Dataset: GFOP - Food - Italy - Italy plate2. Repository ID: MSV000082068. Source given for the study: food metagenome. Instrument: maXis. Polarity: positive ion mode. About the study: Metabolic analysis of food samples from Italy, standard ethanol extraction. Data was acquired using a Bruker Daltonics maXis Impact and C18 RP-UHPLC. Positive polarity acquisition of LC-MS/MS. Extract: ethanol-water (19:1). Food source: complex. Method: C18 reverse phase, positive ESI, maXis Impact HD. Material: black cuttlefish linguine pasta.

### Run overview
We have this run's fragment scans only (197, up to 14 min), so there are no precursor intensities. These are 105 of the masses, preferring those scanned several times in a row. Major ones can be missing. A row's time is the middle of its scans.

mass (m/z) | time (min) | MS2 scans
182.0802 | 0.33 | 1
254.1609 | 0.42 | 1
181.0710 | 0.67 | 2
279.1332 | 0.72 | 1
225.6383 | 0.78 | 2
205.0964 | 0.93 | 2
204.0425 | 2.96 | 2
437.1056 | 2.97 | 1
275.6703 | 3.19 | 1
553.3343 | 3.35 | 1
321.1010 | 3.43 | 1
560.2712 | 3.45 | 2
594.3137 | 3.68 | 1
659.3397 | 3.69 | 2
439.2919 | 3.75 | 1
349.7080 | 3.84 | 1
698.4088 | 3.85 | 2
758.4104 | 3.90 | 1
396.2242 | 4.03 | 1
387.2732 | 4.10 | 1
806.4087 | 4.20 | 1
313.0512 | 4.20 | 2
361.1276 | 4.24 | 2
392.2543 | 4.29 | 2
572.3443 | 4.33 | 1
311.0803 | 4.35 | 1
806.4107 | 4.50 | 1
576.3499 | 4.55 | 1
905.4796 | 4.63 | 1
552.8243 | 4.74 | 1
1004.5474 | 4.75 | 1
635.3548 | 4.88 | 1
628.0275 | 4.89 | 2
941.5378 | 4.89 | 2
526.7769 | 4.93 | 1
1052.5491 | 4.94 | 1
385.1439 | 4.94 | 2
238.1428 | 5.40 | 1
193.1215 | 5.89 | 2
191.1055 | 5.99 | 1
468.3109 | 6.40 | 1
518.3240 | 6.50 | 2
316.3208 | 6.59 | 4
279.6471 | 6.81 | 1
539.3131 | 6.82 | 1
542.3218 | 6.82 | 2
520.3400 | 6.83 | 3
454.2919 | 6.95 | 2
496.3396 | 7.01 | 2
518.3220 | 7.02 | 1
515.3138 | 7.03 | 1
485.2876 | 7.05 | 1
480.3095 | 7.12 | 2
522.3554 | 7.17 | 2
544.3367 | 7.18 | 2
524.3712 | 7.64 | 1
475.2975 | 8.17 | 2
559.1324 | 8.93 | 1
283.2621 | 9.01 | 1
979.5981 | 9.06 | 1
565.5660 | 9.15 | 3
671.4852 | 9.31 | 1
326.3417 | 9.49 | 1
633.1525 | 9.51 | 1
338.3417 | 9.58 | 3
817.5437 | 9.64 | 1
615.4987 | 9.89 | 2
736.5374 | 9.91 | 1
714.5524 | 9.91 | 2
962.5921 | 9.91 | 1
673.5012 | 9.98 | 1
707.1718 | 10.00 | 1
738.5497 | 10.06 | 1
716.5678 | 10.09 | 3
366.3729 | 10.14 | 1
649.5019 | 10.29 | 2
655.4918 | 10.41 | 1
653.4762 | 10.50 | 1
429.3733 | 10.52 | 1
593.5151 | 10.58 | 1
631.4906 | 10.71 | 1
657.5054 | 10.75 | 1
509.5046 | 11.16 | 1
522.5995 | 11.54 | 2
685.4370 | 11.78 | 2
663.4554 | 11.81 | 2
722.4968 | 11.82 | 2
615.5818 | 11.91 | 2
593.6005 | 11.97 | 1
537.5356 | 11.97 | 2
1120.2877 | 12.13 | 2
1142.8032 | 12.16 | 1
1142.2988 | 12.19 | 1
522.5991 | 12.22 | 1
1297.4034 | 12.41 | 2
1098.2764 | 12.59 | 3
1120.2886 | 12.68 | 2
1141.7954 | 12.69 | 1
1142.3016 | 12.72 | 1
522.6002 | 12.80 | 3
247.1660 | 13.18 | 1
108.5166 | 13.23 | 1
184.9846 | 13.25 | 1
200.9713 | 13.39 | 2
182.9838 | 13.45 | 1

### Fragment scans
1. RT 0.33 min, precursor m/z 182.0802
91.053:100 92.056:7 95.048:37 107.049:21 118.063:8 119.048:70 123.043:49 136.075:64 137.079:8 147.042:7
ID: [M+H]+, C9H11NO3, NC(Cc1ccc(O)cc1)C(=O)O, Tyrosine [level 2]. Class: Carboxylic acids and derivatives.
Peaks: 91.053: C7H7+ benzyl/tropylium | 95.048: C6H7O+ from *c1ccc(O)cc1 | 107.049: C7H7O+ hydroxybenzyl | 119.048: C8H7O+ (CH5NO2 lost) | 123.043: C7H7O2+ (C2H5NO lost) | 136.075: C8H10NO+ tyrosine immonium | 147.042: C9H7O2+ (H2O + NH3 lost)

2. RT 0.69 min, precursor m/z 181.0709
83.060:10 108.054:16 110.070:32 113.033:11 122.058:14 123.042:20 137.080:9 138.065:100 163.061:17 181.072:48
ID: Theobromine, C7H8N4O2, [M+H]+, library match (level 2). SMILES n1(C)c(=O)[nH]c(=O)c2c1ncn2C.
Peaks: 83.060: C4H7N2+ (C3H2N2O2 lost) | 108.054: C5H6N3+ (C2H3NO2 lost) | 110.070: C5H8N3+ (C2HNO2 lost) | 113.033: C4H5N2O2+ (C3H4N2 lost) | 122.058: C5H6N4+• | 123.042: C5H5N3O+• | 137.080: C6H9N4+ (CO2 lost) | 138.065: C6H8N3O+ (HNCO lost) | 163.061: C7H7N4O+ (H2O lost) | 181.072: precursor

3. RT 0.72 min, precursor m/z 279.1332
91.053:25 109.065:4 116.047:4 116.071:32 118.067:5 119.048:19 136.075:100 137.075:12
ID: [M+H]+ of C14H18N2O4: tyrosyl-proline, NC(Cc1ccc(O)cc1)C(=O)N1CCCC1C(=O)O, or an isomer much like it. Confidence 0.95. Likely class: Carboxylic acids and derivatives.
Peaks: 91.053: C7H7+ | 116.071: C5H10NO2+ | 119.048: C8H7O+ | 136.075: C8H10NO+

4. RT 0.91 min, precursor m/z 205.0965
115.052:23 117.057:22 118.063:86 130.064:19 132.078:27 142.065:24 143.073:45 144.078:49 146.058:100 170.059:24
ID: Putatively Tryptophan (C11H12N2O2, [M+H]+): c12ccccc1[nH]cc2CC(N)C(=O)O.
Peaks: 115.052: C9H7+ (C2H6N2O2 lost) | 117.057: C8H7N+• | 118.063: C8H8N+ from *c1c[nH]c2ccccc12 | 130.064: C9H8N+ indolylmethyl (quinolinium) | 142.065: C10H8N+ (CH5NO2 lost) | 143.073: C10H9N+• | 146.058: C9H8NO+ (C2H5NO lost) | 170.059: C11H8NO+ (H2O + NH3 lost)

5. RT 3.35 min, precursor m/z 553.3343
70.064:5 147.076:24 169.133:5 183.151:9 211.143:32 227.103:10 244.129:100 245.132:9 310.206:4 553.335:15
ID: [M+H]+ of C26H44N6O7; a weak lead is CC(C)CC(N)C(=O)N1CCCC1C(=O)NC(C(=O)N1CCCC1C(=O)NC(CCC(N)=O)C(=O)O)C(C)C or something close to it. Confidence 0.54.
Peaks: 70.064: C4H8N+ | 147.076: C5H11N2O3+ | 169.133: C9H17N2O+ | 211.143: C11H19N2O2+ | 227.103: C11H11N6+ | 310.206: C11H28N5O5+ | 553.335: precursor

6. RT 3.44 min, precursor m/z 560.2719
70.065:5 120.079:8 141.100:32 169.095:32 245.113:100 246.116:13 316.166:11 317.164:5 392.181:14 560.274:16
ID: [M+H]+ of C27H37N5O8; probably CC(N)C(=O)N1CCCC1C(=O)NC(Cc1ccccc1)C(=O)N1CCCC1C(=O)NC(CCC(=O)O)C(=O)O or a near isomer. Confidence 0.78. Likely class: Polypeptides.
Peaks: 70.065: C4H8N+ | 120.079: C8H10N+ | 141.100: C7H13N2O+ | 169.095: C8H13N2O2+ | 245.113: C10H17N2O5+ | 560.274: precursor

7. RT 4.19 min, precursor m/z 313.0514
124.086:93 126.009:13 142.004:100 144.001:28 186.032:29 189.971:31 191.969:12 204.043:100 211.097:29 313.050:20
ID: [M+H]+ of C12H13ClN4O2S; best candidate, uncertain: Cc1cc(C)nc(NS(=O)(=O)c2ccc(N)c(Cl)c2)n1. Confidence 0.65. Likely class: Benzene and substituted derivatives.
Peaks: 124.086: C6H10N3+ | 126.009: C6H5ClN+ | 142.004: C6H5ClNO+ | 186.032: C6H8N3O2S+ | 189.971: C6H5ClNO2S+ | 204.043: C11H9ClN2+• | 211.097: C12H11N4+ | 313.050: precursor
Structure candidates for C12H13ClN4O2S [M+H]+, most likely first: 65% Cc1cc(C)nc(NS(=O)(=O)c2ccc(N)c(Cl)c2)n1 | 5% Cc1cc(C)nc(NS(=O)(=O)c2ccc(N)cc2Cl)n1 | 30% other

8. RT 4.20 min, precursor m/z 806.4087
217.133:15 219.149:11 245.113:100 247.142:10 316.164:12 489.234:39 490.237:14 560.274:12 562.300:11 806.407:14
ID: [M+H]+ of C41H55N7O10; a weak lead is CC(NC(=O)C(NC(=O)C(N)Cc1ccccc1)C(C)C)C(=O)N1CCCC1C(=O)NC(Cc1ccccc1)C(=O)N1CCCC1C(=O)NC(CCC(=O)O)C(=O)O or something close to it. Confidence 0.60. Likely class: Carboxylic acids and derivatives.
Peaks: 217.133: C13H17N2O+ | 219.149: C13H19N2O+ | 247.142: C14H19N2O2+ | 316.164: C17H22N3O3+ | 560.274: C32H38N3O6+ | 806.407: precursor

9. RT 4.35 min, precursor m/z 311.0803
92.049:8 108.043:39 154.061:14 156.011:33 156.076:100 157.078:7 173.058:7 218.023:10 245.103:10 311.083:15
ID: Likely Sulfadimethoxine, COc1cc(NS(=O)(=O)c2ccc(N)cc2)nc(OC)n1 (C12H14N4O4S, [M+H]+). Confidence 0.79. Likely class: Benzene and substituted derivatives.
Peaks: 92.049: C6H6N+ from *c1ccc(N)cc1 | 108.043: C6H6NO+ | 154.061: C6H8N3O2+ from *Nc1cc(OC)nc(OC)n1 | 156.011: C6H6NO2S+ from *S(=O)(=O)c1ccc(N)cc1 | 156.076: C6H10N3O2+ from *Nc1cc(OC)nc(OC)n1 | 218.023: C6H8N3O4S+ from *S(=O)(=O)Nc1cc(OC)nc(OC)n1 | 245.103: C12H13N4O2+ (H2O2S lost)
Structure candidates for C12H14N4O4S [M+H]+, most likely first: 79% Sulfadimethoxine, COc1cc(NS(=O)(=O)c2ccc(N)cc2)nc(OC)n1 | 9% sulphamoprine, COc1cc(OC)nc(NS(=O)(=O)c2ccc(N)cc2)n1 | 5% Sulfadoxine, COc1ncnc(NS(=O)(=O)c2ccc(N)cc2)c1OC | 7% other

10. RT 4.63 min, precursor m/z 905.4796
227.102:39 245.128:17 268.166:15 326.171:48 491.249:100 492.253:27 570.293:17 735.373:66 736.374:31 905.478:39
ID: [M+H]+ of C46H64N8O11; probably CC(NC(=O)C(N)C(C)C)C(=O)N1CCCC1C(=O)NC(Cc1ccccc1)C(=O)N1CCCC1C(=O)NC(CCC(=O)O)C(=O)NC(C(=O)NC(Cc1ccccc1)C(=O)O)C(C)C or a near isomer. Confidence 0.78. Likely class: Carboxylic acids and derivatives.
Peaks: 245.128: C14H17N2O2+ | 570.293: C34H40N3O5+ | 905.478: precursor

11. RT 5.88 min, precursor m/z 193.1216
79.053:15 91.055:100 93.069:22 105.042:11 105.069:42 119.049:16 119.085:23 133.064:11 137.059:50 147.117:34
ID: [M+H]+ of C12H16O2; best candidate, uncertain: Senkyunolide A, CCCCC1OC(=O)C2=C1CCC=C2. Confidence 0.57.
Peaks: 79.053: C6H7+ | 91.055: C7H7+ | 93.069: C7H9+ | 105.069: C8H9+ (C4H8O2 lost) | 119.049: C8H7O+ (C4H10O lost) | 119.085: C9H11+ (C3H6O2 lost) | 133.064: C9H9O+ (C3H8O lost) | 137.059: C8H9O2+ (C4H8 lost) | 147.117: C11H15+ (CH2O2 lost)
Structure candidates for C12H16O2 [M+H]+, most likely first: 57% Senkyunolide A, CCCCC1OC(=O)C2=C1CCC=C2 | 5% 3-butan-2-yl-4,5-dihydro-3H-2-benzofuran-1-one, CCC(C)C1OC(=O)C2=C1CCC=C2 | 38% other

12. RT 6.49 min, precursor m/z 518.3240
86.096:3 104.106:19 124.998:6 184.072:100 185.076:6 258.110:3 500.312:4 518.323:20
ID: Fragments are those of a lysophosphatidylcholine. Mass fits LPC 18:3, C26H48NO7P, as [M+H]+.
Peaks: 104.106: C5H14NO+ | 124.998: C2H6O4P+ | 184.072: C5H15NO4P+ | 500.312: C26H47NO6P+ (H2O lost) | 518.323: precursor

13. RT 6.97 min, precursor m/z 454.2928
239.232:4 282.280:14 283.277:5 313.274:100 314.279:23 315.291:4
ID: lysophosphatidylethanolamine; LPE 16:0; C21H44NO7P; [M+H]+. The spectrum gives chain length, not branching or attachment site.

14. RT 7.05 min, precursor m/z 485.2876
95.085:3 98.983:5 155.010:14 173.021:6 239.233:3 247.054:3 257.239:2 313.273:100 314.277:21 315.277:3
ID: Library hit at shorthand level: LPG 16:0 | C22H45O9P | [M+H]+.
Peaks: 155.010: C3H8O5P+ | 173.021: C3H10O6P+ | 313.273: C19H37O3+

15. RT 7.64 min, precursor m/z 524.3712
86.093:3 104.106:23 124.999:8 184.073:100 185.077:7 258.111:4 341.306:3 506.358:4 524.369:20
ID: [M+H]+ of LPC 18:0, C26H54NO7P (rule-based lipid annotation).
Peaks: 104.106: C5H14NO+ | 124.999: C2H6O4P+ | 184.073: C5H15NO4P+ | 524.369: precursor

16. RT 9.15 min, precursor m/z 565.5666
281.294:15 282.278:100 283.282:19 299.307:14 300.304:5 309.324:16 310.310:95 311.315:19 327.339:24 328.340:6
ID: [M+H]+ of C36H72N2O2; probably N-[2-(hexadecanoylamino)ethyl]octadecanamide, CCCCCCCCCCCCCCCCCC(=O)NCCNC(=O)CCCCCCCCCCCCCCC or a near isomer. Confidence 0.73. Likely class: Fatty Acyls.
Peaks: 281.294: C18H37N2+ | 282.278: C18H36NO+ | 309.324: C20H41N2+ | 310.310: C20H40NO+

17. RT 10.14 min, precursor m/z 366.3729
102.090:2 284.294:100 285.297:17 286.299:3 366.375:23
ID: [M+H]+ of C24H47NO; probably N-cyclohexyloctadecanamide, CCCCCCCCCCCCCCCCCC(=O)NC1CCCCC1 or a near isomer. Confidence 0.78. Likely class: Fatty Acyls.
Peaks: 284.294: C18H38NO+ (C6H10 lost)

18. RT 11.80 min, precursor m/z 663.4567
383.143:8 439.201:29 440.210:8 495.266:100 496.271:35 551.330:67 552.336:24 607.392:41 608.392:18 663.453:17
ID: [M+H]+ of Tris(2,4-di-tert-butylphenyl)phosphate (C42H63O4P); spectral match. CC(C)(C)c1ccc(OP(=O)(Oc2ccc(C(C)(C)C)cc2C(C)(C)C)Oc2ccc(C(C)(C)C)cc2C(C)(C)C)c(C(C)(C)C)c1.
Peaks: 439.201: C26H32O4P+ | 495.266: C30H40O4P+ | 608.392: C38H57O4P+• | 663.453: precursor

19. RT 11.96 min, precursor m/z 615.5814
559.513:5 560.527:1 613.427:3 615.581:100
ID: [M+Na]+ of C38H76N2O2; a weak lead is CCCCCCCCCCCCCCCCCC(=O)NCCNC(=O)CCCCCCCCCCCCCCCCC or something close to it. Confidence 0.70. Likely class: Fatty Acyls. This ion alone may not settle the call.
Peaks: 559.513: C34H68N2NaO2+ (C4H8 lost) | 615.581: precursor

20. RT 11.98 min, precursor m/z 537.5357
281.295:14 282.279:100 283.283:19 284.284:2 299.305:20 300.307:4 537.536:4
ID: [M+H]+ of C34H68N2O2; a weak lead is N-[2-(hexadecanoylamino)ethyl]hexadecanamide, CCCCCCCCCCCCCCCC(=O)NCCNC(=O)CCCCCCCCCCCCCCC or something close to it. Confidence 0.68. Likely class: Fatty Acyls.
Peaks: 281.295: C18H37N2+ | 282.279: C18H36NO+ | 299.305: C18H39N2O+ | 537.536: precursor

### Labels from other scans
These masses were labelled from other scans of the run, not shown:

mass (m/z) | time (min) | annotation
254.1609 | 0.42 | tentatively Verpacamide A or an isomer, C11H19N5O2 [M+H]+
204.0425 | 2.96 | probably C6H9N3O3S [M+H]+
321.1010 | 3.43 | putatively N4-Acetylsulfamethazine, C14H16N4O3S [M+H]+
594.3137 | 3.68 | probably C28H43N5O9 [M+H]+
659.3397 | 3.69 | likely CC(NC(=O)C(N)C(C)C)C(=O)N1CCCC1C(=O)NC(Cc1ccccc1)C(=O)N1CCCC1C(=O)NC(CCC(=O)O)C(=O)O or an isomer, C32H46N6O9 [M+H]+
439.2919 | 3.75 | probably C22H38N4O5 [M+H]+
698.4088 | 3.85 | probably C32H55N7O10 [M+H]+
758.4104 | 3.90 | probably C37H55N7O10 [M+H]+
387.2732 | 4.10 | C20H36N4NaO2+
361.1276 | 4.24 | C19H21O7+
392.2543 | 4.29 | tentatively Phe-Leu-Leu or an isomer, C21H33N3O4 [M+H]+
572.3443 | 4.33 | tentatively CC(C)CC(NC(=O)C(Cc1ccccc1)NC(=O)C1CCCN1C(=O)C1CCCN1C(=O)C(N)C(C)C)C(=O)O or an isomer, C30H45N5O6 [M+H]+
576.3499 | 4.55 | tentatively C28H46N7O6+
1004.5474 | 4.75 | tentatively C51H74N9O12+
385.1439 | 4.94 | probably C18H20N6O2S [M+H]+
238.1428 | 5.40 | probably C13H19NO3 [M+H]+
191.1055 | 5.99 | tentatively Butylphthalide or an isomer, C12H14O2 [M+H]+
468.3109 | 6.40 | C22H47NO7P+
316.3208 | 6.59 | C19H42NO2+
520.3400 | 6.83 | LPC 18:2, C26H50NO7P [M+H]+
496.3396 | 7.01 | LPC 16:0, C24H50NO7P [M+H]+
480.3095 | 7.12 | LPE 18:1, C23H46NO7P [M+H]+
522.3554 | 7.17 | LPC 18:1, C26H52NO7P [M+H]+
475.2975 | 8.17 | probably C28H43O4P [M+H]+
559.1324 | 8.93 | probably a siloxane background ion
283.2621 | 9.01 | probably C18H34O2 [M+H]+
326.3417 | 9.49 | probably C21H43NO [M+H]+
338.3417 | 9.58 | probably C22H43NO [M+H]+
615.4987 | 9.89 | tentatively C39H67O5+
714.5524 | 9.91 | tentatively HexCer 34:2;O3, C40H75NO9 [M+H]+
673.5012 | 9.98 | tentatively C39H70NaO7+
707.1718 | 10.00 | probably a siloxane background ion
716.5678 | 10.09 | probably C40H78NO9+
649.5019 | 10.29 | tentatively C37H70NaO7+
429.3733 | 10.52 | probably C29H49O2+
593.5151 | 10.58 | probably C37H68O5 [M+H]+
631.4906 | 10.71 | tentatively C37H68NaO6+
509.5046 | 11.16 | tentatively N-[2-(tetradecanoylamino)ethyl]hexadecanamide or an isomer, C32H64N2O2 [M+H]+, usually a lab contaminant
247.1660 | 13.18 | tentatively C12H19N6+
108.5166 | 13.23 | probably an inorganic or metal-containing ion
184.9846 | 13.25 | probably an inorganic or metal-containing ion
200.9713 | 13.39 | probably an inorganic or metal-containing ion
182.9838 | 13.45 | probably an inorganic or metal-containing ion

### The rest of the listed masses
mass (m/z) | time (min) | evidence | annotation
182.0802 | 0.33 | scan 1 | putatively Tyrosine, C9H11NO3 [M+H]+
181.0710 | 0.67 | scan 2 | putatively Theobromine, C7H8N4O2 [M+H]+
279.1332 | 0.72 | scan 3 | tyrosyl-proline or an isomer, C14H18N2O4 [M+H]+
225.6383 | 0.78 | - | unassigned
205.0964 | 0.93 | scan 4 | putatively Tryptophan, C11H12N2O2 [M+H]+
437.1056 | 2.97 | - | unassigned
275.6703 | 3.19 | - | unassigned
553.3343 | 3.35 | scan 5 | tentatively CC(C)CC(N)C(=O)N1CCCC1C(=O)NC(C(=O)N1CCCC1C(=O)NC(CCC(N)=O)C(=O)O)C(C)C or an isomer, C26H44N6O7 [M+H]+
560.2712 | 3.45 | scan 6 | likely CC(N)C(=O)N1CCCC1C(=O)NC(Cc1ccccc1)C(=O)N1CCCC1C(=O)NC(CCC(=O)O)C(=O)O or an isomer, C27H37N5O8 [M+H]+
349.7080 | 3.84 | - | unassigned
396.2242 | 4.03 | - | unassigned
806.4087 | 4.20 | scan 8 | tentatively CC(NC(=O)C(NC(=O)C(N)Cc1ccccc1)C(C)C)C(=O)N1CCCC1C(=O)NC(Cc1ccccc1)C(=O)N1CCCC1C(=O)NC(CCC(=O)O)C(=O)O or an isomer, C41H55N7O10 [M+H]+
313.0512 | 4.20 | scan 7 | tentatively Cc1cc(C)nc(NS(=O)(=O)c2ccc(N)c(Cl)c2)n1, C12H13ClN4O2S [M+H]+, often an added standard
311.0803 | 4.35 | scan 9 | likely Sulfadimethoxine, C12H14N4O4S [M+H]+, often an added standard
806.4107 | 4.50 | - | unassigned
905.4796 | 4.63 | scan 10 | likely CC(NC(=O)C(N)C(C)C)C(=O)N1CCCC1C(=O)NC(Cc1ccccc1)C(=O)N1CCCC1C(=O)NC(CCC(=O)O)C(=O)NC(C(=O)NC(Cc1ccccc1)C(=O)O)C(C)C or an isomer, C46H64N8O11 [M+H]+
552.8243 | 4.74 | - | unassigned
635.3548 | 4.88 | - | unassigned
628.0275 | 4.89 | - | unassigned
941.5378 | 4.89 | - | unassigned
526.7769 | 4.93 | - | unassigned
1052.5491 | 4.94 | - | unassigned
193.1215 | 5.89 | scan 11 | tentatively Senkyunolide A, C12H16O2 [M+H]+
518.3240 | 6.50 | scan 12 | LPC 18:3, C26H48NO7P [M+H]+
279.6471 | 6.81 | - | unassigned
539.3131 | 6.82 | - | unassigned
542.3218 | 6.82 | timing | probably [M+Na]+ of the molecule that gives 520.3400 (LPC 18:2)
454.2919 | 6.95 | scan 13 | LPE 16:0, C21H44NO7P [M+H]+
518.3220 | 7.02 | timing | probably [M+Na]+ of the molecule that gives 496.3396 (LPC 16:0)
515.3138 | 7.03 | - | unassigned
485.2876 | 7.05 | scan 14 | putatively LPG 16:0, C22H45O9P [M+H]+
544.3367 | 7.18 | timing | probably [M+Na]+ of the molecule that gives 522.3554 (LPC 18:1)
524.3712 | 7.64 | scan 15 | LPC 18:0, C26H54NO7P [M+H]+
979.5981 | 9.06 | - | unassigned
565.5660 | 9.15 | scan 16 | likely N-[2-(hexadecanoylamino)ethyl]octadecanamide or an isomer, C36H72N2O2 [M+H]+, usually a lab contaminant
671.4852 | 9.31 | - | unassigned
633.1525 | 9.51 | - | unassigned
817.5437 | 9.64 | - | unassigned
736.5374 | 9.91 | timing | probably [M+Na]+ of the molecule that gives 714.5524 (tentatively HexCer 34:2;O3)
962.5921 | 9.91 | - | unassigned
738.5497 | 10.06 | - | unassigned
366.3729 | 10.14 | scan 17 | likely N-cyclohexyloctadecanamide or an isomer, C24H47NO [M+H]+, usually a lab contaminant
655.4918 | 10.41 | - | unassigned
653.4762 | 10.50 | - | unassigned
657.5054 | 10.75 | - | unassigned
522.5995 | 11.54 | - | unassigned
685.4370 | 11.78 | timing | probably [M+Na]+ of the molecule that gives 663.4554 (putatively Tris(2,4-di-tert-butylphenyl)phosphate), usually a lab contaminant
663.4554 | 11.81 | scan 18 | putatively Tris(2,4-di-tert-butylphenyl)phosphate, C42H63O4P [M+H]+, usually a lab contaminant
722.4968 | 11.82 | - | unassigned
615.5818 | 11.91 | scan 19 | tentatively CCCCCCCCCCCCCCCCCC(=O)NCCNC(=O)CCCCCCCCCCCCCCCCC or an isomer, C38H76N2O2 [M+Na]+, usually a lab contaminant
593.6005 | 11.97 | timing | probably [M+H]+ of the molecule that gives 615.5818 (C38H76N2O2), usually a lab contaminant
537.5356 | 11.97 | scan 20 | tentatively N-[2-(hexadecanoylamino)ethyl]hexadecanamide or an isomer, C34H68N2O2 [M+H]+, usually a lab contaminant
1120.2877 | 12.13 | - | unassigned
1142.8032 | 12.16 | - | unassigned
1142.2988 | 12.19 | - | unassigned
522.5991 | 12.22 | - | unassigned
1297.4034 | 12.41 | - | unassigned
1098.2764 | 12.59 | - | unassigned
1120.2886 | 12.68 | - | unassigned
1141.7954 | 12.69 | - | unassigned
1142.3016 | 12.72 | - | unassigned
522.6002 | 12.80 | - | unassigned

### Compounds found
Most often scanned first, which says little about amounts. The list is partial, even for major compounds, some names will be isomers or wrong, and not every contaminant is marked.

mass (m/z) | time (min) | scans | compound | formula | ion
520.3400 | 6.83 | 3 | LPC 18:2 | C26H50NO7P | [M+H]+
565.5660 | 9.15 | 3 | likely N-[2-(hexadecanoylamino)ethyl]octadecanamide or an isomer, usually a lab contaminant | C36H72N2O2 | [M+H]+
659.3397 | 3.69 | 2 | likely CC(NC(=O)C(N)C(C)C)C(=O)N1CCCC1C(=O)NC(Cc1ccccc1)C(=O)N1CCCC1C(=O)NC(CCC(=O)O)C(=O)O or an isomer | C32H46N6O9 | [M+H]+
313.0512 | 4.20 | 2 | tentatively Cc1cc(C)nc(NS(=O)(=O)c2ccc(N)c(Cl)c2)n1, often an added standard | C12H13ClN4O2S | [M+H]+
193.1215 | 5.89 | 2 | tentatively Senkyunolide A | C12H16O2 | [M+H]+
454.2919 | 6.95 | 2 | LPE 16:0 | C21H44NO7P | [M+H]+
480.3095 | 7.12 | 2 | LPE 18:1 | C23H46NO7P | [M+H]+
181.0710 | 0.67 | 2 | putatively Theobromine | C7H8N4O2 | [M+H]+
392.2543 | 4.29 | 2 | tentatively Phe-Leu-Leu or an isomer | C21H33N3O4 | [M+H]+
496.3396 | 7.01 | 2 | LPC 16:0 | C24H50NO7P | [M+H]+
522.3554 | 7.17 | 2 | LPC 18:1 | C26H52NO7P | [M+H]+
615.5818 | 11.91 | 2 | tentatively CCCCCCCCCCCCCCCCCC(=O)NCCNC(=O)CCCCCCCCCCCCCCCCC or an isomer, usually a lab contaminant | C38H76N2O2 | [M+Na]+
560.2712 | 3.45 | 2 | likely CC(N)C(=O)N1CCCC1C(=O)NC(Cc1ccccc1)C(=O)N1CCCC1C(=O)NC(CCC(=O)O)C(=O)O or an isomer | C27H37N5O8 | [M+H]+
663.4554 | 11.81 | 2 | putatively Tris(2,4-di-tert-butylphenyl)phosphate, usually a lab contaminant | C42H63O4P | [M+H]+
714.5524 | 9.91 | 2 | tentatively HexCer 34:2;O3 | C40H75NO9 | [M+H]+
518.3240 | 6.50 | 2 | LPC 18:3 | C26H48NO7P | [M+H]+
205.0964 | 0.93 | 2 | putatively Tryptophan | C11H12N2O2 | [M+H]+
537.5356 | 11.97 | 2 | tentatively N-[2-(hexadecanoylamino)ethyl]hexadecanamide or an isomer, usually a lab contaminant | C34H68N2O2 | [M+H]+
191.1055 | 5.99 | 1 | tentatively Butylphthalide or an isomer | C12H14O2 | [M+H]+
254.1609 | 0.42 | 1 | tentatively Verpacamide A or an isomer | C11H19N5O2 | [M+H]+
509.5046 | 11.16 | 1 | tentatively N-[2-(tetradecanoylamino)ethyl]hexadecanamide or an isomer, usually a lab contaminant | C32H64N2O2 | [M+H]+
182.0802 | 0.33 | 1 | putatively Tyrosine | C9H11NO3 | [M+H]+
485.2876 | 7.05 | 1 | putatively LPG 16:0 | C22H45O9P | [M+H]+
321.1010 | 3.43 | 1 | putatively N4-Acetylsulfamethazine | C14H16N4O3S | [M+H]+
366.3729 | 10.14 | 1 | likely N-cyclohexyloctadecanamide or an isomer, usually a lab contaminant | C24H47NO | [M+H]+
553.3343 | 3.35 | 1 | tentatively CC(C)CC(N)C(=O)N1CCCC1C(=O)NC(C(=O)N1CCCC1C(=O)NC(CCC(N)=O)C(=O)O)C(C)C or an isomer | C26H44N6O7 | [M+H]+
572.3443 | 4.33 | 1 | tentatively CC(C)CC(NC(=O)C(Cc1ccccc1)NC(=O)C1CCCN1C(=O)C1CCCN1C(=O)C(N)C(C)C)C(=O)O or an isomer | C30H45N5O6 | [M+H]+
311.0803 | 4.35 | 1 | likely Sulfadimethoxine, often an added standard | C12H14N4O4S | [M+H]+
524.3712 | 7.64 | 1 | LPC 18:0 | C26H54NO7P | [M+H]+
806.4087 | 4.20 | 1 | tentatively CC(NC(=O)C(NC(=O)C(N)Cc1ccccc1)C(C)C)C(=O)N1CCCC1C(=O)NC(Cc1ccccc1)C(=O)N1CCCC1C(=O)NC(CCC(=O)O)C(=O)O or an isomer | C41H55N7O10 | [M+H]+
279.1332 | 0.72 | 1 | tyrosyl-proline or an isomer | C14H18N2O4 | [M+H]+
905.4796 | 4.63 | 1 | likely CC(NC(=O)C(N)C(C)C)C(=O)N1CCCC1C(=O)NC(Cc1ccccc1)C(=O)N1CCCC1C(=O)NC(CCC(=O)O)C(=O)NC(C(=O)NC(Cc1ccccc1)C(=O)O)C(C)C or an isomer | C46H64N8O11 | [M+H]+